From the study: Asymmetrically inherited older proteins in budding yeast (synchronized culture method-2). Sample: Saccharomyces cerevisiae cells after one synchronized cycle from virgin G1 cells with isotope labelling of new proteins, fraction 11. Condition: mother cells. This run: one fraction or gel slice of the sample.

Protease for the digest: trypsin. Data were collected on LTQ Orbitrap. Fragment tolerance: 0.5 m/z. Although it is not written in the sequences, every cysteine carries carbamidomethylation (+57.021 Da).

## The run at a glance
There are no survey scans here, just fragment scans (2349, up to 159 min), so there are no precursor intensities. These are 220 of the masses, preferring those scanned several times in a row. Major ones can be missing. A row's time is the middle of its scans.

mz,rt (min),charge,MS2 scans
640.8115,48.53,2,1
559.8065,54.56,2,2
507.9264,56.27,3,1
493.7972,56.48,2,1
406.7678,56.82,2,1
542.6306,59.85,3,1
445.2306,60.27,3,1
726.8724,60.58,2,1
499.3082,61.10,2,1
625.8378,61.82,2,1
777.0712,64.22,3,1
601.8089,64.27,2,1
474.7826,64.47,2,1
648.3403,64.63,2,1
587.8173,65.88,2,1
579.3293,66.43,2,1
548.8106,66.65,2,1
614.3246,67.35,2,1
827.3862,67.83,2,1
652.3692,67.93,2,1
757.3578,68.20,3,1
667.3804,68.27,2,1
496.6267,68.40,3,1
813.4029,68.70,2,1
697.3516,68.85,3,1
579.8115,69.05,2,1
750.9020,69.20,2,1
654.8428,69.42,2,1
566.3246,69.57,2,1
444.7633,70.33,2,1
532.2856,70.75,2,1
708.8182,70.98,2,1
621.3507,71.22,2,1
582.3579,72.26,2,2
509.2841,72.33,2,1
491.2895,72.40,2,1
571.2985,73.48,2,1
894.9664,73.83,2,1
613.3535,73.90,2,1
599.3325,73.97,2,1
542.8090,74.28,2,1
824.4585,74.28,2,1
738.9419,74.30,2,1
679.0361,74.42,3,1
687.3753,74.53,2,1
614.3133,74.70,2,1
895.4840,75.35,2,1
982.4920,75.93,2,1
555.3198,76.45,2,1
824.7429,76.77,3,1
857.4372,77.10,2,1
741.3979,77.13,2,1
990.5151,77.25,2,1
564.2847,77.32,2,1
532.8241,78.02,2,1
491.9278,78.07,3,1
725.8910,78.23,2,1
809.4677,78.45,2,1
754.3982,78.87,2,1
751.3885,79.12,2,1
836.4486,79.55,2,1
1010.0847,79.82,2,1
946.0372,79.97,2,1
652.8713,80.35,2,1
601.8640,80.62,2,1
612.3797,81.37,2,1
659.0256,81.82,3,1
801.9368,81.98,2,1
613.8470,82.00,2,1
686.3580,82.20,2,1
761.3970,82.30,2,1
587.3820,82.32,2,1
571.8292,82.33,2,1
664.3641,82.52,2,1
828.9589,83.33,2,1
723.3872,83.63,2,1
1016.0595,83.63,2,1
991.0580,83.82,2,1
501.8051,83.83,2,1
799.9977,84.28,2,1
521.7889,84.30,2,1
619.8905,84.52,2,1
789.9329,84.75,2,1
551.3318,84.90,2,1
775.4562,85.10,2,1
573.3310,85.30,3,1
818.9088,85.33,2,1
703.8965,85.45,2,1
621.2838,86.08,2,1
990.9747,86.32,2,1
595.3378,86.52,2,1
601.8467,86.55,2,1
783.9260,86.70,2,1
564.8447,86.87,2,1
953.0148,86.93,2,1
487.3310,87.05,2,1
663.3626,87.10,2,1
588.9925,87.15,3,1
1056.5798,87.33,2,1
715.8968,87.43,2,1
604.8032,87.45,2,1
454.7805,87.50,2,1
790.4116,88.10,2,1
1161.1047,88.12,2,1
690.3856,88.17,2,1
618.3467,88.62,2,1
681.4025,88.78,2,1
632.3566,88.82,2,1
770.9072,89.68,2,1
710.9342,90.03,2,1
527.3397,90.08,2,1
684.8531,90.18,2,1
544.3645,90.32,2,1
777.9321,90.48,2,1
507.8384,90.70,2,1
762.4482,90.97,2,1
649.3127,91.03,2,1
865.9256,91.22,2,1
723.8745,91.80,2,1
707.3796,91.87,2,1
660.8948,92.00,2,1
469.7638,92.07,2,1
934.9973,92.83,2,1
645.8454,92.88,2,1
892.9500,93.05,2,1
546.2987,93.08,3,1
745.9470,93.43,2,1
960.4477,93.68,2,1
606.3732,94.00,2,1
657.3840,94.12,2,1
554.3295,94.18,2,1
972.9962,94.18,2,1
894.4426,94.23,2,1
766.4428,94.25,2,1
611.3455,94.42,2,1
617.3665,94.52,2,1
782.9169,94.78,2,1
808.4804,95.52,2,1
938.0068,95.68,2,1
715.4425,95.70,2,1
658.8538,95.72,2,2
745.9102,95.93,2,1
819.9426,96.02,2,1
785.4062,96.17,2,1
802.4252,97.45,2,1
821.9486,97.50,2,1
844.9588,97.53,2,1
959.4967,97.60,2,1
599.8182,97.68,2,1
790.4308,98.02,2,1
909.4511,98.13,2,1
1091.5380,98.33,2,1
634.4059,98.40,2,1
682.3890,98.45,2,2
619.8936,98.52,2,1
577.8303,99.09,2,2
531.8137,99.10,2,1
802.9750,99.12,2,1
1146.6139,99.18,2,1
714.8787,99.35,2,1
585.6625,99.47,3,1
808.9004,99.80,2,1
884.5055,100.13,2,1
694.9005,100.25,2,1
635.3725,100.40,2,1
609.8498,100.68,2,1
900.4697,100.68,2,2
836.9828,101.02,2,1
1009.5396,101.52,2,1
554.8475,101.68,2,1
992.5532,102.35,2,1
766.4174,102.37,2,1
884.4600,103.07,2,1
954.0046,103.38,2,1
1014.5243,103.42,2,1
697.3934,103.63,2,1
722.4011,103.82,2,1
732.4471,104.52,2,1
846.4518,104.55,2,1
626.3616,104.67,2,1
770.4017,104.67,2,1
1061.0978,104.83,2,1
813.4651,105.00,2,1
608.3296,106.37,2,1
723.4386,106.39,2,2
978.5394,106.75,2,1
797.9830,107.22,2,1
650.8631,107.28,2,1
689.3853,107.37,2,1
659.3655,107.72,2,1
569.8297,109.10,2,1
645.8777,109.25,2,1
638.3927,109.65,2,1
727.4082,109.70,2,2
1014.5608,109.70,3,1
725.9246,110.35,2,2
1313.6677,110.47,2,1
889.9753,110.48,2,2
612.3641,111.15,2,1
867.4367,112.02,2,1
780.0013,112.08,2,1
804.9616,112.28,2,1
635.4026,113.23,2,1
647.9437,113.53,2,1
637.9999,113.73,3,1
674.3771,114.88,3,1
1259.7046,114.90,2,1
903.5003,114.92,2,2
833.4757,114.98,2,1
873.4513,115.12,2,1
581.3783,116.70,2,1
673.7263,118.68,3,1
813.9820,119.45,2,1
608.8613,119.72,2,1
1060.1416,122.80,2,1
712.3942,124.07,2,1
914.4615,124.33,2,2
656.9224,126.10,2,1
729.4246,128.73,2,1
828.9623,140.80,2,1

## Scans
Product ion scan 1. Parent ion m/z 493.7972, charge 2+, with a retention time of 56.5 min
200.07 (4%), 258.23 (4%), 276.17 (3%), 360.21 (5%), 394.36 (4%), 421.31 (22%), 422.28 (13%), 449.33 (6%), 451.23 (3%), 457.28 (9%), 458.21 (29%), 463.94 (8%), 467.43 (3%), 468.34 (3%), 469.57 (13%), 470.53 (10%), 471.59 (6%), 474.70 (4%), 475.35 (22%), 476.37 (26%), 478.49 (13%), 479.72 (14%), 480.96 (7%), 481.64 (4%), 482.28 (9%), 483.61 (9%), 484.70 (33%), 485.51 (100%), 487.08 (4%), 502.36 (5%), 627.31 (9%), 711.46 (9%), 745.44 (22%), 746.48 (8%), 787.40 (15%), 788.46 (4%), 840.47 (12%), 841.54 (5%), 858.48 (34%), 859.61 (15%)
Top hit: KLNELIEK (confidence 98%)
Peak labels: 276.17 y2 +EK; 502.36 y4 +LI; 745.44 y6 +NE; 858.48 y7 +L; 711.46 b6; 840.47 b7 +E; 258.23 y2-H2O; 467.43 b4-H2O; 468.34 b4-NH3; 457.28 a4; 484.70 p-H2O^2; 746.48 y6 iso1; 859.61 y7 iso1

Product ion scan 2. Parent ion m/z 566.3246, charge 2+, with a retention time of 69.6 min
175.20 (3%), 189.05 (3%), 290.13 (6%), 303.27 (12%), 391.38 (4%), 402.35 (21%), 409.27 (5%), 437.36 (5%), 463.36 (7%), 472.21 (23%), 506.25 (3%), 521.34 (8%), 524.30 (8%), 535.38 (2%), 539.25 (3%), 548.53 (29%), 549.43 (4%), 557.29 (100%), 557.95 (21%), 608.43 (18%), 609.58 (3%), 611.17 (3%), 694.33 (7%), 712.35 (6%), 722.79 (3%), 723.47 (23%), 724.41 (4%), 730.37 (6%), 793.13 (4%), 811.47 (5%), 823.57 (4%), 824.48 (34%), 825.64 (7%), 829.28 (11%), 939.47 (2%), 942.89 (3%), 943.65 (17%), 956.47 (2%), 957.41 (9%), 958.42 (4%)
Top hit: STTLTAPTLAR (confidence 80%)
Peak labels: 175.20 y1 +R; 943.65 y9; 472.21 y9^2; 189.05 b2 +ST; 290.13 b3 +T; 957.41 b10; 539.25 y5-H2O; 712.35 y7-NH3; 824.48 y8-H2O; 939.47 b10-H2O; 825.64 y8-H2O iso1; 958.42 b10 iso1

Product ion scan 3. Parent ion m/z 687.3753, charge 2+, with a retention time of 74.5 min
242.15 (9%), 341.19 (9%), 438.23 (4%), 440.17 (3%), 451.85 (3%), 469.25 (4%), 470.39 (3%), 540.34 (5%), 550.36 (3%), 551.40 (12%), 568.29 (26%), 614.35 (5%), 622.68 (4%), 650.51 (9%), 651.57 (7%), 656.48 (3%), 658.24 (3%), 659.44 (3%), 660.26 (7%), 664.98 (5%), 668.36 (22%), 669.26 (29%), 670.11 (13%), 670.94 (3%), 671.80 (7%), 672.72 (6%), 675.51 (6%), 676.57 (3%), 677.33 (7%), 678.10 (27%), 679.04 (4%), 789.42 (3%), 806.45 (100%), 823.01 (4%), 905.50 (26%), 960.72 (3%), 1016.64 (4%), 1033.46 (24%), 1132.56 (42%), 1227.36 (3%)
Top hit: LQVQVPVNGEYK (confidence 99%)
Peak labels: 806.45 y7; 905.50 y8 +V; 1033.46 y9 +Q; 1132.56 y10 +V; 242.15 b2 +LQ; 341.19 b3 +V; 469.25 b4 +Q; 568.29 b5 +V; 789.42 y7-NH3; 550.36 b5-H2O; 551.40 b5-NH3; 540.34 a5; 678.10 p-H2O^2

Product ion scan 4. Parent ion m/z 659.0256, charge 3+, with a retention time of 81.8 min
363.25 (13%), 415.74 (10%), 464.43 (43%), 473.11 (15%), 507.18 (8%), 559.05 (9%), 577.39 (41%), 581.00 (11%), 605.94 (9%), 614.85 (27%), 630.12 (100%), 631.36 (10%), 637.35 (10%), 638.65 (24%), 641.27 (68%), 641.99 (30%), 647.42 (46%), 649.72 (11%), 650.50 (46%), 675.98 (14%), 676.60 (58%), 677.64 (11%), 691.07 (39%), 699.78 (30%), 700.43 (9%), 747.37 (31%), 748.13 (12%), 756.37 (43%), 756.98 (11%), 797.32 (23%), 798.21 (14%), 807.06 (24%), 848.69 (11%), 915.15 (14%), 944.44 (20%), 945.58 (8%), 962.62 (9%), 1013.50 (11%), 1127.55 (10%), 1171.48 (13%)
Top hit: K(+6)YETDCPLNTAVITPLK(+6) (confidence 90%)
Peak labels: 363.25 y3 +PLK(+6); 464.43 y4 +T; 577.39 y5 +I; 676.60 y6 +V; 747.37 y7 +A; 848.69 y8 +T; 962.62 y9 +N; 1013.50 b8; 507.18 b8^2; 1127.55 b9 +N; 614.85 b10^2 +T; 650.50 b11^2 +A; 699.78 b12^2 +V; 756.37 b13^2 +I; 807.06 b14^2 +T; 605.94 b10-H2O^2; 641.27 b11-H2O^2; 691.07 b12-H2O^2; 677.64 y6 iso1

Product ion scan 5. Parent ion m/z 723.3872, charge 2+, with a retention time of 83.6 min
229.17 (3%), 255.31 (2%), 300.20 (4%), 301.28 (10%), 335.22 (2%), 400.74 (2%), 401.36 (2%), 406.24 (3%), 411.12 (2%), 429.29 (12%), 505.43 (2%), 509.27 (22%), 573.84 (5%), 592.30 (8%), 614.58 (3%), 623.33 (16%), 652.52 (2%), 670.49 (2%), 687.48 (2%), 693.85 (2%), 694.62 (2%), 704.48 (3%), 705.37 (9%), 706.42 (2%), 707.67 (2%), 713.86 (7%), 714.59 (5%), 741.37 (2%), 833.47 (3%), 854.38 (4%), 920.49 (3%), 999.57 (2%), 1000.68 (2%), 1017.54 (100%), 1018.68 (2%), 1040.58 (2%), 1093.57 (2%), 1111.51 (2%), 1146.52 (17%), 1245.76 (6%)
Top hit: SIVEPSGALSVAGMK (confidence 99%)
Peak labels: 335.22 y3 +GMK; 406.24 y4 +A; 505.43 y5 +V; 592.30 y6 +S; 705.37 y7 +L; 833.47 y9 +GA; 920.49 y10 +S; 1017.54 y11 +P; 1146.52 y12 +E; 573.84 y12^2; 1245.76 y13 +V; 623.33 y13^2; 300.20 b3 +SIV; 429.29 b4 +E; 741.37 b8; 854.38 b9 +L; 1040.58 b11 +SV; 1111.51 b12 +A; 999.57 y11-H2O; 411.12 b4-H2O; 1093.57 b12-H2O; 509.27 y11^2 or b5-NH3; 714.59 p-H2O^2; 706.42 y7 iso1; 1018.68 y11 iso1

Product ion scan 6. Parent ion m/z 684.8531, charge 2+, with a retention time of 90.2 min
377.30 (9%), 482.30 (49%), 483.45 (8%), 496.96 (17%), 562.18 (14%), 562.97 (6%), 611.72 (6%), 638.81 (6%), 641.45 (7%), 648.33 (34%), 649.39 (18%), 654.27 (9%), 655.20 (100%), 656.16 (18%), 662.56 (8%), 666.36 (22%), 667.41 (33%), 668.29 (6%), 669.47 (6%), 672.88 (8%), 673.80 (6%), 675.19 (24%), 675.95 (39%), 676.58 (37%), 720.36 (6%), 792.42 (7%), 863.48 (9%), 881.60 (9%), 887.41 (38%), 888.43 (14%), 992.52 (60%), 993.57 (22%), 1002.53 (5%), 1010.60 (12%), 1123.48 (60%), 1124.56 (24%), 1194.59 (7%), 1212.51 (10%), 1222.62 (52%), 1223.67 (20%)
Top hit: RPLDYFAEMVK (confidence 99%)
Peak labels: 377.30 y3 +MVK; 887.41 y7; 1002.53 y8 +D; 1212.51 y10 +PL; 482.30 b4; 792.42 b6 +YF; 863.48 b7 +A; 992.52 b8 +E; 496.96 b8^2; 1123.48 b9 +M; 1222.62 b10 +V; 611.72 b10^2; 675.95 p-H2O^2; 483.45 b4 iso1; 888.43 y7 iso1; 993.57 b8 iso1; 1124.56 b9 iso1; 1223.67 b10 iso1

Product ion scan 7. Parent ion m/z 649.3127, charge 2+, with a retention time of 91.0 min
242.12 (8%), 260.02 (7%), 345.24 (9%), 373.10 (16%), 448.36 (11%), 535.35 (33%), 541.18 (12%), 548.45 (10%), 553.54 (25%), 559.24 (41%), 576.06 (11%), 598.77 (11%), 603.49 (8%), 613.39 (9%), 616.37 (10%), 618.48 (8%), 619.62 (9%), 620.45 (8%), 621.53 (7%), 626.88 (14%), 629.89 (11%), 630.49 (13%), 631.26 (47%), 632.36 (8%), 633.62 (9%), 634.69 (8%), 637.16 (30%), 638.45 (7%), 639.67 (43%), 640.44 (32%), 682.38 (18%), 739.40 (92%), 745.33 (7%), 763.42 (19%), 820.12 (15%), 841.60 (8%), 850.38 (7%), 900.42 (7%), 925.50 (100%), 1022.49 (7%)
Top hit: DSGLWGFSTATR (confidence 99%)
Peak labels: 448.36 y4; 535.35 y5 +S; 682.38 y6 +F; 739.40 y7 +G; 925.50 y8 +W; 548.45 y10^2 +GL; 260.02 b3 +DSG; 373.10 b4 +L; 559.24 b5 +W; 616.37 b6 +G; 763.42 b7 +F; 850.38 b8 +S; 1022.49 b10 +TA; 242.12 b3-H2O; 541.18 b5-H2O; 745.33 b7-H2O; 345.24 a4

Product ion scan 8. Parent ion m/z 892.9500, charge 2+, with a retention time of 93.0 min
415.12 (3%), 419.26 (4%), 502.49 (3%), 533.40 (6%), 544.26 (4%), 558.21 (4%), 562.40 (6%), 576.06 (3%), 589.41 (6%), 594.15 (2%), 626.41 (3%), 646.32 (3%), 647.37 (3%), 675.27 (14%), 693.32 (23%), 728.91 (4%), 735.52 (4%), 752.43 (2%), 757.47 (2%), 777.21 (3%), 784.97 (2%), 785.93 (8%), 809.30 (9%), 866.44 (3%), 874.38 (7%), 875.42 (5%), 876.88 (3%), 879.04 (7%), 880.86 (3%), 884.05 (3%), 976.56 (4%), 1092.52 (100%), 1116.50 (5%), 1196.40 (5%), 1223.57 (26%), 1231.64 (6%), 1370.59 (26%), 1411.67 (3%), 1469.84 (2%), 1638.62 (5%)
Top hit: TDVVFMPVSGYSGANLK (confidence 99%)
Peak labels: 502.49 y5; 589.41 y6 +S; 752.43 y7 +Y; 809.30 y8 +G; 1092.52 y11 +PVS; 1223.57 y12 +M; 1370.59 y13 +F; 1469.84 y14 +V; 784.97 y15^2 +V; 415.12 b4; 562.40 b5 +F; 693.32 b6 +M; 976.56 b9 +PVS; 1196.40 b11 +GY; 1411.67 b14 +SGA; 1638.62 b16 +NL; 544.26 b5-H2O; 675.27 b6-H2O; 884.05 p-H2O^2

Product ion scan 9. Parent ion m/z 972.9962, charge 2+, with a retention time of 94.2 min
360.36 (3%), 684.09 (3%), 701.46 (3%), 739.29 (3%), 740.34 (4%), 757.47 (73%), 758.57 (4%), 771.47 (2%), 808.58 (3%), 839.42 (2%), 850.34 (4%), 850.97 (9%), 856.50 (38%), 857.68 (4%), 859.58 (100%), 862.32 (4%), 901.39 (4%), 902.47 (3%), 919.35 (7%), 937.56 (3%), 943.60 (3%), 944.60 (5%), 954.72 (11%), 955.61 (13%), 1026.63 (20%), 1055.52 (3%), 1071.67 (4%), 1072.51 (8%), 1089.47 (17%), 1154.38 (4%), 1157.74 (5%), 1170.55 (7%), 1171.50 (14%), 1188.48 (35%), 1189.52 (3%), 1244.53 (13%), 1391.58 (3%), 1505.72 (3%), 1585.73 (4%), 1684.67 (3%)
Top hit: INPDNFSMGIVPNSVVNK (confidence 99%)
Peak labels: 360.36 y3 +VNK; 757.47 y7; 856.50 y8 +V; 1026.63 y10 +GI; 1157.74 y11 +M; 1244.53 y12 +S; 1391.58 y13 +F; 1505.72 y14 +N; 859.58 y16^2 +PD; 701.46 b6; 919.35 b8 +SM; 1089.47 b10 +GI; 1188.48 b11 +V; 1585.73 b15; 1684.67 b16 +V; 739.29 y7-H2O; 740.34 y7-NH3; 839.42 y8-NH3; 684.09 b6-NH3; 771.47 b7-NH3; 901.39 b8-H2O; 1072.51 b10-NH3; 1170.55 b11-H2O; 1171.50 b11-NH3; 758.57 y7 iso1; 857.68 y8 iso1; 1189.52 b11 iso1

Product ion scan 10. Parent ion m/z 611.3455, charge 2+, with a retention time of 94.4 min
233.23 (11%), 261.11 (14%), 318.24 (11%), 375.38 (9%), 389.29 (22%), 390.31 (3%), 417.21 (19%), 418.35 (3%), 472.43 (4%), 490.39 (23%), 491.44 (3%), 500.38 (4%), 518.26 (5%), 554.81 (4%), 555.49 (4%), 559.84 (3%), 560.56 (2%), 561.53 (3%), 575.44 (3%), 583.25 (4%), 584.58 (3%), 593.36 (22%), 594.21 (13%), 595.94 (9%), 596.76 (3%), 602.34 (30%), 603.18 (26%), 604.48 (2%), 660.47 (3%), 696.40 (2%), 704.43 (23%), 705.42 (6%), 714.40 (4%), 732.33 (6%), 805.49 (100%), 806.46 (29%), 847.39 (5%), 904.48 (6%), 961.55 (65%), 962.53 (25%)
Top hit: LFGVTTLDSIR (confidence 99%)
Peak labels: 375.38 y3 +SIR; 490.39 y4 +D; 704.43 y6 +TL; 805.49 y7 +T; 904.48 y8 +V; 961.55 y9 +G; 554.81 y10^2 +F; 261.11 b2 +LF; 318.24 b3 +G; 417.21 b4 +V; 518.26 b5 +T; 732.33 b7 +TL; 847.39 b8 +D; 500.38 b5-H2O; 714.40 b7-H2O; 233.23 a2; 389.29 a4; 602.34 p-H2O^2; 418.35 b4 iso1; 491.44 y4 iso1; 705.42 y6 iso1; 806.46 y7 iso1; 962.53 y9 iso1

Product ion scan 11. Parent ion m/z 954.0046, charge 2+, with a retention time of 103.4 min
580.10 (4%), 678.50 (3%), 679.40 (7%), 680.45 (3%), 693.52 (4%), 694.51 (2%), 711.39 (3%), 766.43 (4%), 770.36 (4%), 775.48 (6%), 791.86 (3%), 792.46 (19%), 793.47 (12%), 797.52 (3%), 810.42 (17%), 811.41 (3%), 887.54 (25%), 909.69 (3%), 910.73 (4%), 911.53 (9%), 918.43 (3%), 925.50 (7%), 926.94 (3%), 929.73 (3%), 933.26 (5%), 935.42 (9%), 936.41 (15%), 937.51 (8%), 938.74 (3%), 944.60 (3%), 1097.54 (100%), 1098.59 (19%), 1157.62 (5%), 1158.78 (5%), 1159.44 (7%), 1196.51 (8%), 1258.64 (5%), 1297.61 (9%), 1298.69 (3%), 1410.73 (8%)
Top hit: VNLAVITVPAYFNDSQR (confidence 90%)
Peak labels: 766.43 y6; 1097.54 y9 +PAY; 1196.51 y10 +V; 1297.61 y11 +T; 1410.73 y12 +I; 711.39 b7; 810.42 b8 +V; 911.53 y7-H2O; 693.52 b7-H2O; 792.46 b8-H2O; 811.41 b8 iso1; 1098.59 y9 iso1; 1298.69 y11 iso1

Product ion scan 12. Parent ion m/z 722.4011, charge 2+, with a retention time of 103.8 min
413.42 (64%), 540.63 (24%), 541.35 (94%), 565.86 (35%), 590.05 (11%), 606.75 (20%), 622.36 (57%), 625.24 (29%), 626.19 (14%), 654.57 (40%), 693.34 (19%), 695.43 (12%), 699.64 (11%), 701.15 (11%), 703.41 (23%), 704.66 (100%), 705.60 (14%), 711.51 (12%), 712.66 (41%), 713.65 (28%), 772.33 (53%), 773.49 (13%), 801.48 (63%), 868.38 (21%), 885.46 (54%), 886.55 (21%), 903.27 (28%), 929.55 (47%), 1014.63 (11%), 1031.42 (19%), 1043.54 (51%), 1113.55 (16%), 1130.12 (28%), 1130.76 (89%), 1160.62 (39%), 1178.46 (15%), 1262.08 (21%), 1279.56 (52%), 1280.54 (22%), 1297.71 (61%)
Top hit: EAISNQFIQFLK(+6) (confidence 99%)
Peak labels: 413.42 y3 +FLK(+6); 541.35 y4 +Q; 654.57 y5 +I; 801.48 y6 +F; 929.55 y7 +Q; 1043.54 y8 +N; 1130.76 y9 +S; 565.86 y9^2; 622.36 y10^2 +I; 903.27 b8; 1031.42 b9 +Q; 1178.46 b10 +F; 1113.55 y9-NH3; 625.24 b6-H2O; 772.33 b7-H2O; 885.46 b8-H2O; 1014.63 b9-NH3; 1160.62 b10-H2O; 626.19 b6-H2O iso1; 773.49 b7-H2O iso1; 886.55 b8-H2O iso1

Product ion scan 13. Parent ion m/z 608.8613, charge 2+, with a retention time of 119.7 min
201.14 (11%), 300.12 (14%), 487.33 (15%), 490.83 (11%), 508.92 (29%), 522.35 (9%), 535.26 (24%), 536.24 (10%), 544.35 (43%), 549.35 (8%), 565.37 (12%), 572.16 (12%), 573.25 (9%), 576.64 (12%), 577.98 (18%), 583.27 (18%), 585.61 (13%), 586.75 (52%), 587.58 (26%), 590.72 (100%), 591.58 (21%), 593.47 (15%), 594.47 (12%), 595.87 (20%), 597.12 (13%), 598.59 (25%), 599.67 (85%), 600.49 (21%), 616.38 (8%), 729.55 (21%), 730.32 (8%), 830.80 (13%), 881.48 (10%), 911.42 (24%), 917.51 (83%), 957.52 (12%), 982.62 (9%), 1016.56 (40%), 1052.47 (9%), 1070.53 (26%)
Top hit: SLVSTLENILK (confidence 99%)
Peak labels: 487.33 y4; 616.38 y5 +E; 729.55 y6 +L; 917.51 y8 +ST; 1016.56 y9 +V; 508.92 y9^2; 565.37 y10^2 +L; 201.14 b2 +SL; 300.12 b3 +V; 957.52 b9; 1070.53 b10 +L; 583.27 b6-H2O; 599.67 p-H2O^2

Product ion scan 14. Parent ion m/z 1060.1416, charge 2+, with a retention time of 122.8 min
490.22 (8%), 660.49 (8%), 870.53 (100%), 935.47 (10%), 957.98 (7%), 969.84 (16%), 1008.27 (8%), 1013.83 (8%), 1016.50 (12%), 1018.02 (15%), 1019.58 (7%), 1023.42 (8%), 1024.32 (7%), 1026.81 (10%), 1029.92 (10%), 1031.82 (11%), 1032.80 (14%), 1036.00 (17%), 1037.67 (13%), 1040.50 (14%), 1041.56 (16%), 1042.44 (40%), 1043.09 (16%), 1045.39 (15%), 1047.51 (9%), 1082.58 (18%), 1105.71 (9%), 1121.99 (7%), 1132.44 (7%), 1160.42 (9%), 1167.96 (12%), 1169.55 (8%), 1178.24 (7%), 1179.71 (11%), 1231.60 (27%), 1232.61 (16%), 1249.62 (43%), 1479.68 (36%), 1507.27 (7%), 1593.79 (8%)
Top hit: ILVISNPVNSLVPIAVETLK (confidence 90%)
Peak labels: 490.22 y4; 660.49 y6 +AV; 870.53 y8 +PI; 1082.58 y10 +LV; 1169.55 y11 +S; 1479.68 y14 +PVN; 1593.79 y15 +N; 1037.67 b10; 1249.62 b12 +LV; 1019.58 b10-H2O; 1132.44 b11-H2O; 1231.60 b12-H2O; 1232.61 b12-H2O iso1

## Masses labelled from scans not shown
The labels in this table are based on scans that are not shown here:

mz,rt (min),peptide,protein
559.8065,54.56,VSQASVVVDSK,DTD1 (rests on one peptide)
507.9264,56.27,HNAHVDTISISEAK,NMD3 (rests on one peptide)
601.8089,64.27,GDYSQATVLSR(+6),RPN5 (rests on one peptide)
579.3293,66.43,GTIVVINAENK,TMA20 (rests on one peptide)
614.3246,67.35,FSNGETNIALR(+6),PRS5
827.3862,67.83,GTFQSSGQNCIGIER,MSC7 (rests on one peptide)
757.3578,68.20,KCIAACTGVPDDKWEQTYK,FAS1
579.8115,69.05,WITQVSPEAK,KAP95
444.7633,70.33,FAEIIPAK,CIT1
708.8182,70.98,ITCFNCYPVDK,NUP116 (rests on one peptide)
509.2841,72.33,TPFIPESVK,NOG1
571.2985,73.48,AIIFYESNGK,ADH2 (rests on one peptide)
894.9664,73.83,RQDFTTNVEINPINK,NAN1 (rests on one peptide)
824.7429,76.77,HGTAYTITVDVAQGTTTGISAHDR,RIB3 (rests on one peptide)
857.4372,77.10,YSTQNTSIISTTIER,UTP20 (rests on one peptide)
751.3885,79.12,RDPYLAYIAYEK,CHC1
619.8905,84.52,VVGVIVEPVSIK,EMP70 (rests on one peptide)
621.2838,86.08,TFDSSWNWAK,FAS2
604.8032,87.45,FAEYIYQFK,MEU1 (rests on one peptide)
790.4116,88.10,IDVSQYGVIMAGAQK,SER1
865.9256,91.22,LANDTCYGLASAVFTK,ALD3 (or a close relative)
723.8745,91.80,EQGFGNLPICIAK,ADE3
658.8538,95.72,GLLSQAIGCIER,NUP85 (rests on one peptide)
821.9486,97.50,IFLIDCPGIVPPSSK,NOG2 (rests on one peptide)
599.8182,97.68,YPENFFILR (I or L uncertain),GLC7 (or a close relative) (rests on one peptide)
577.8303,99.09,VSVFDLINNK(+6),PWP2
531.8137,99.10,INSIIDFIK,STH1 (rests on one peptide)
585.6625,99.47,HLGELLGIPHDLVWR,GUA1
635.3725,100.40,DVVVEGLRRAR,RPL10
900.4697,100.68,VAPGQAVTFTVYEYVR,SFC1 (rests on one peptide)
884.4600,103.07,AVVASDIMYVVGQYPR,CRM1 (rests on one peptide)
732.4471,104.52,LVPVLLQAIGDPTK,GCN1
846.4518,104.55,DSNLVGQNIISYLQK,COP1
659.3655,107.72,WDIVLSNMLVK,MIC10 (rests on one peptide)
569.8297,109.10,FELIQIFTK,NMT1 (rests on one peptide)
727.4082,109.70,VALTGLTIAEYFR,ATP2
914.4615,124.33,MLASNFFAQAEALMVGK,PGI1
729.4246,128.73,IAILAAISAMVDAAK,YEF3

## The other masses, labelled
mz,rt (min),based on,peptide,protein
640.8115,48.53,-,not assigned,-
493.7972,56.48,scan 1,KLNELIEK,SSE1
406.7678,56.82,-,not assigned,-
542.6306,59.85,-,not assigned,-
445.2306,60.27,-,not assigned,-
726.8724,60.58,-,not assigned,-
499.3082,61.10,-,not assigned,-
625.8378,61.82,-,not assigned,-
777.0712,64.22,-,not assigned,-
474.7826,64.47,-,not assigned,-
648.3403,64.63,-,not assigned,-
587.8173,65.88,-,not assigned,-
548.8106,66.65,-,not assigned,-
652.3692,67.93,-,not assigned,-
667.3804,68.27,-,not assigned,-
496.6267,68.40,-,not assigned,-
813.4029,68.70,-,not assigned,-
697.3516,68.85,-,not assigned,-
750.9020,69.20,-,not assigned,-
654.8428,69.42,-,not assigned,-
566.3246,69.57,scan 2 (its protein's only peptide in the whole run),STTLTAPTLAR (uncertain),"ATP22, if the peptide is right (rests on one peptide)"
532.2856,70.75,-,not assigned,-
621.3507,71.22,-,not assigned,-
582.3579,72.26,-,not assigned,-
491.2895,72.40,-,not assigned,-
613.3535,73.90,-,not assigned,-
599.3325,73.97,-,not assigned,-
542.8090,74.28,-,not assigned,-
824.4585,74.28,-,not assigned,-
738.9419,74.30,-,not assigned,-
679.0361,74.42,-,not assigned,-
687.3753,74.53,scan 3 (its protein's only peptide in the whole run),LQVQVPVNGEYK,HIS1 (rests on one peptide)
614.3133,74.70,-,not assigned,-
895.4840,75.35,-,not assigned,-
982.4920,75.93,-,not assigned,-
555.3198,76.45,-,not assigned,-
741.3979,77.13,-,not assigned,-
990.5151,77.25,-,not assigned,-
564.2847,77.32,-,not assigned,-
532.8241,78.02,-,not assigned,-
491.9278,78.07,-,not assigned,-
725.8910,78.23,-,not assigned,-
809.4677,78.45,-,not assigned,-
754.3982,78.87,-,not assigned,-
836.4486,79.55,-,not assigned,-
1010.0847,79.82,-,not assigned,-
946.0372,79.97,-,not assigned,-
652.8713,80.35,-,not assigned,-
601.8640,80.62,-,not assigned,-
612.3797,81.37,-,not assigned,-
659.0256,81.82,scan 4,K(+6)YETDCPLNTAVITPLK(+6),TIF34
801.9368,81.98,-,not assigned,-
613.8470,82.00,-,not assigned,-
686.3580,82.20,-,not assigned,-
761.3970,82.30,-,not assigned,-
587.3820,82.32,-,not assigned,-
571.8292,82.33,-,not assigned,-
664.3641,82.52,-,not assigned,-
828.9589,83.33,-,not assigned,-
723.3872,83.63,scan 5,SIVEPSGALSVAGMK,ILV1
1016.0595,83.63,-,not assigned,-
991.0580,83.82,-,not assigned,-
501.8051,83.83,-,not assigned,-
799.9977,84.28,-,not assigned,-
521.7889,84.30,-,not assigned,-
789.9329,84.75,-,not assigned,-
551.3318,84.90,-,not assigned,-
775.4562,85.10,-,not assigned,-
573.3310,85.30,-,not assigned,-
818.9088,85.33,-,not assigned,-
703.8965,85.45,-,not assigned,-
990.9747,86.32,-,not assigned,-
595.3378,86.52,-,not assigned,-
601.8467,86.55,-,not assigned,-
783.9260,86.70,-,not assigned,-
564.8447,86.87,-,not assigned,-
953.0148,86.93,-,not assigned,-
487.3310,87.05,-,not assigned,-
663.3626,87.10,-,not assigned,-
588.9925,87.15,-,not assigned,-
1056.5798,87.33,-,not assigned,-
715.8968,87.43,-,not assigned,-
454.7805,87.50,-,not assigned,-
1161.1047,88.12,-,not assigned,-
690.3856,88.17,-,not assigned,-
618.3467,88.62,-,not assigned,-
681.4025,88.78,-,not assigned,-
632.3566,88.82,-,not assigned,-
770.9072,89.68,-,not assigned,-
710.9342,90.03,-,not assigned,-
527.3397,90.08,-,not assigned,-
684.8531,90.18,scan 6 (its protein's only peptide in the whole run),RPLDYFAEMVK,EBP2 (rests on one peptide)
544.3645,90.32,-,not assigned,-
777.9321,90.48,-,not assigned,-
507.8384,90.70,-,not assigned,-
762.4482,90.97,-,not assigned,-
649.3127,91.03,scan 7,DSGLWGFSTATR,COR1
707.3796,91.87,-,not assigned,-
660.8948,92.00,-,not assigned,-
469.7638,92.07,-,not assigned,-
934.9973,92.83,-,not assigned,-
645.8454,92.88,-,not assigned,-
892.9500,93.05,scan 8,TDVVFMPVSGYSGANLK,SUP35
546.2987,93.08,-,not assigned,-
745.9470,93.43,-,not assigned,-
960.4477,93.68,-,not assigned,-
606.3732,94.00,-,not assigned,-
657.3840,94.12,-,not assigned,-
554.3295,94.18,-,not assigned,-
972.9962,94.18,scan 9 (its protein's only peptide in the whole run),INPDNFSMGIVPNSVVNK,DCP1 (rests on one peptide)
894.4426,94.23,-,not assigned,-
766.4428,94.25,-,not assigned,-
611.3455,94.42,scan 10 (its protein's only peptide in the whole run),LFGVTTLDSIR,MDH1 (rests on one peptide)
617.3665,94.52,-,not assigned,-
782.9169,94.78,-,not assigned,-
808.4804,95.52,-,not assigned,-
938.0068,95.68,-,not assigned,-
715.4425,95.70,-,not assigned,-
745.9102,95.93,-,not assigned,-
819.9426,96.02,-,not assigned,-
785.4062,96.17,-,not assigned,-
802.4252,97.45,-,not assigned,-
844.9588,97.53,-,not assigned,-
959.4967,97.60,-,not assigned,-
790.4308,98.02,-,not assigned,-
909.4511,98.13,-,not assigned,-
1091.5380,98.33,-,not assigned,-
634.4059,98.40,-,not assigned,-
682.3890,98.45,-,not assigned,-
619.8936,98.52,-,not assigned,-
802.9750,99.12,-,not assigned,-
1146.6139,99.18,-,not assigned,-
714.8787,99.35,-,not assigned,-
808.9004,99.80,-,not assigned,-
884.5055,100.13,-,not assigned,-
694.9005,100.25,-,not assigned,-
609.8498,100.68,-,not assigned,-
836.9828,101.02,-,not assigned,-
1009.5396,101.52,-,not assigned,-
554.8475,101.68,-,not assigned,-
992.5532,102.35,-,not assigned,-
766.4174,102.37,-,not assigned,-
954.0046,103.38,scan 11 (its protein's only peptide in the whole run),VNLAVITVPAYFNDSQR,SSQ1 (rests on one peptide)
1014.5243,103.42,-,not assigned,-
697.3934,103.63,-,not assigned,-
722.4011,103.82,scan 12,EAISNQFIQFLK(+6),VPS1
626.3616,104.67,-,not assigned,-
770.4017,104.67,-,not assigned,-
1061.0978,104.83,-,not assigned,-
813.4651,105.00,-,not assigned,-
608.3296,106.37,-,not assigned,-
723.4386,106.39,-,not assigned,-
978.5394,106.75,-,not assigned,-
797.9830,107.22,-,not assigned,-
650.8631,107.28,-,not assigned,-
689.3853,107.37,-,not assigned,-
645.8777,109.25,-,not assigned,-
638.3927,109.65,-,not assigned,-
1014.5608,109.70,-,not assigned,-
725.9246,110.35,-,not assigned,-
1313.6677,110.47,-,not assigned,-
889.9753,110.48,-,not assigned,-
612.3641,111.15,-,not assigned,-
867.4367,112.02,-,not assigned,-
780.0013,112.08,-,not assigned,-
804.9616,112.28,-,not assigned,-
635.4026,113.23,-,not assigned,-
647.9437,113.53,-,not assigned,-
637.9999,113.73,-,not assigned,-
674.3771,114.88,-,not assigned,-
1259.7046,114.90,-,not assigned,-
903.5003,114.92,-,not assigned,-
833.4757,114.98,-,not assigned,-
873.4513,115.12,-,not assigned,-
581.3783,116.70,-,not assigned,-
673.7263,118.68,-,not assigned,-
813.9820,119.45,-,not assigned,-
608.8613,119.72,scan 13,SLVSTLENILK,ACC1
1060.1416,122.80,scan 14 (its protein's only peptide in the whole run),ILVISNPVNSLVPIAVETLK,MDH3 (rests on one peptide)
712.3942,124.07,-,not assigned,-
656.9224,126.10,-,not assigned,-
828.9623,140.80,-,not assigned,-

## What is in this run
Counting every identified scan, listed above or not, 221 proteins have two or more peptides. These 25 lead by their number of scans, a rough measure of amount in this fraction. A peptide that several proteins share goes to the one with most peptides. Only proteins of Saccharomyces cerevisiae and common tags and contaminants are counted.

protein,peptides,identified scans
"Multifunctional protein URA2 (URA2, P07259)",13,15
"Phosphoglycerate kinase (PGK1, P00560)",3,14
"Pyruvate kinase 1 (CDC19, P00549)",8,13
"Fatty acid synthase subunit alpha (FAS2, P19097)",10,12
"Fructose-bisphosphate aldolase (FBA1, P14540)",5,12
"Pyruvate decarboxylase isozyme 1 (PDC1, P06169)",4,12
"Acetyl-CoA carboxylase (ACC1, Q00955)",10,10
"Elongation factor 2 (EFT1, P32324)",8,10
"Heat shock protein 104 (HSP104, P31539)",9,9
"Heat shock protein SSA2 (SSA2, P10592)",7,9
"Importin subunit beta-4 (KAP123, P40069)",8,8
"Elongation factor 1-alpha (TEF1, P02994)",5,8
"Cystathionine beta-synthase (CYS4, P32582)",7,7
"Fatty acid synthase subunit beta (FAS1, P07149)",7,7
"3-isopropylmalate dehydratase (LEU1, P07264)",6,7
"Lysine--tRNA ligase, cytoplasmic (KRS1, P15180)",6,7
"ATP-dependent 6-phosphofructokinase subunit alpha (PFK1, P16861)",6,7
"Ketol-acid reductoisomerase, mitochondrial (ILV5, P06168)",6,7
"ATP synthase subunit beta, mitochondrial (ATP2, P00830)",6,7
"ATP-dependent molecular chaperone HSC82 (HSC82, P15108) (or a close relative)",6,6
"Hexokinase-2 (HXK2, P04807)",5,6
"Glucose-6-phosphate isomerase (PGI1, P12709)",5,6
"Keratin, type II cytoskeletal 1 (KRT1, P04264, Homo sapiens), a common contaminant",5,6
"Elongation factor 3A (YEF3, P16521)",4,6
"Eukaryotic translation initiation factor 3 subunit I (TIF34, P40217)",3,6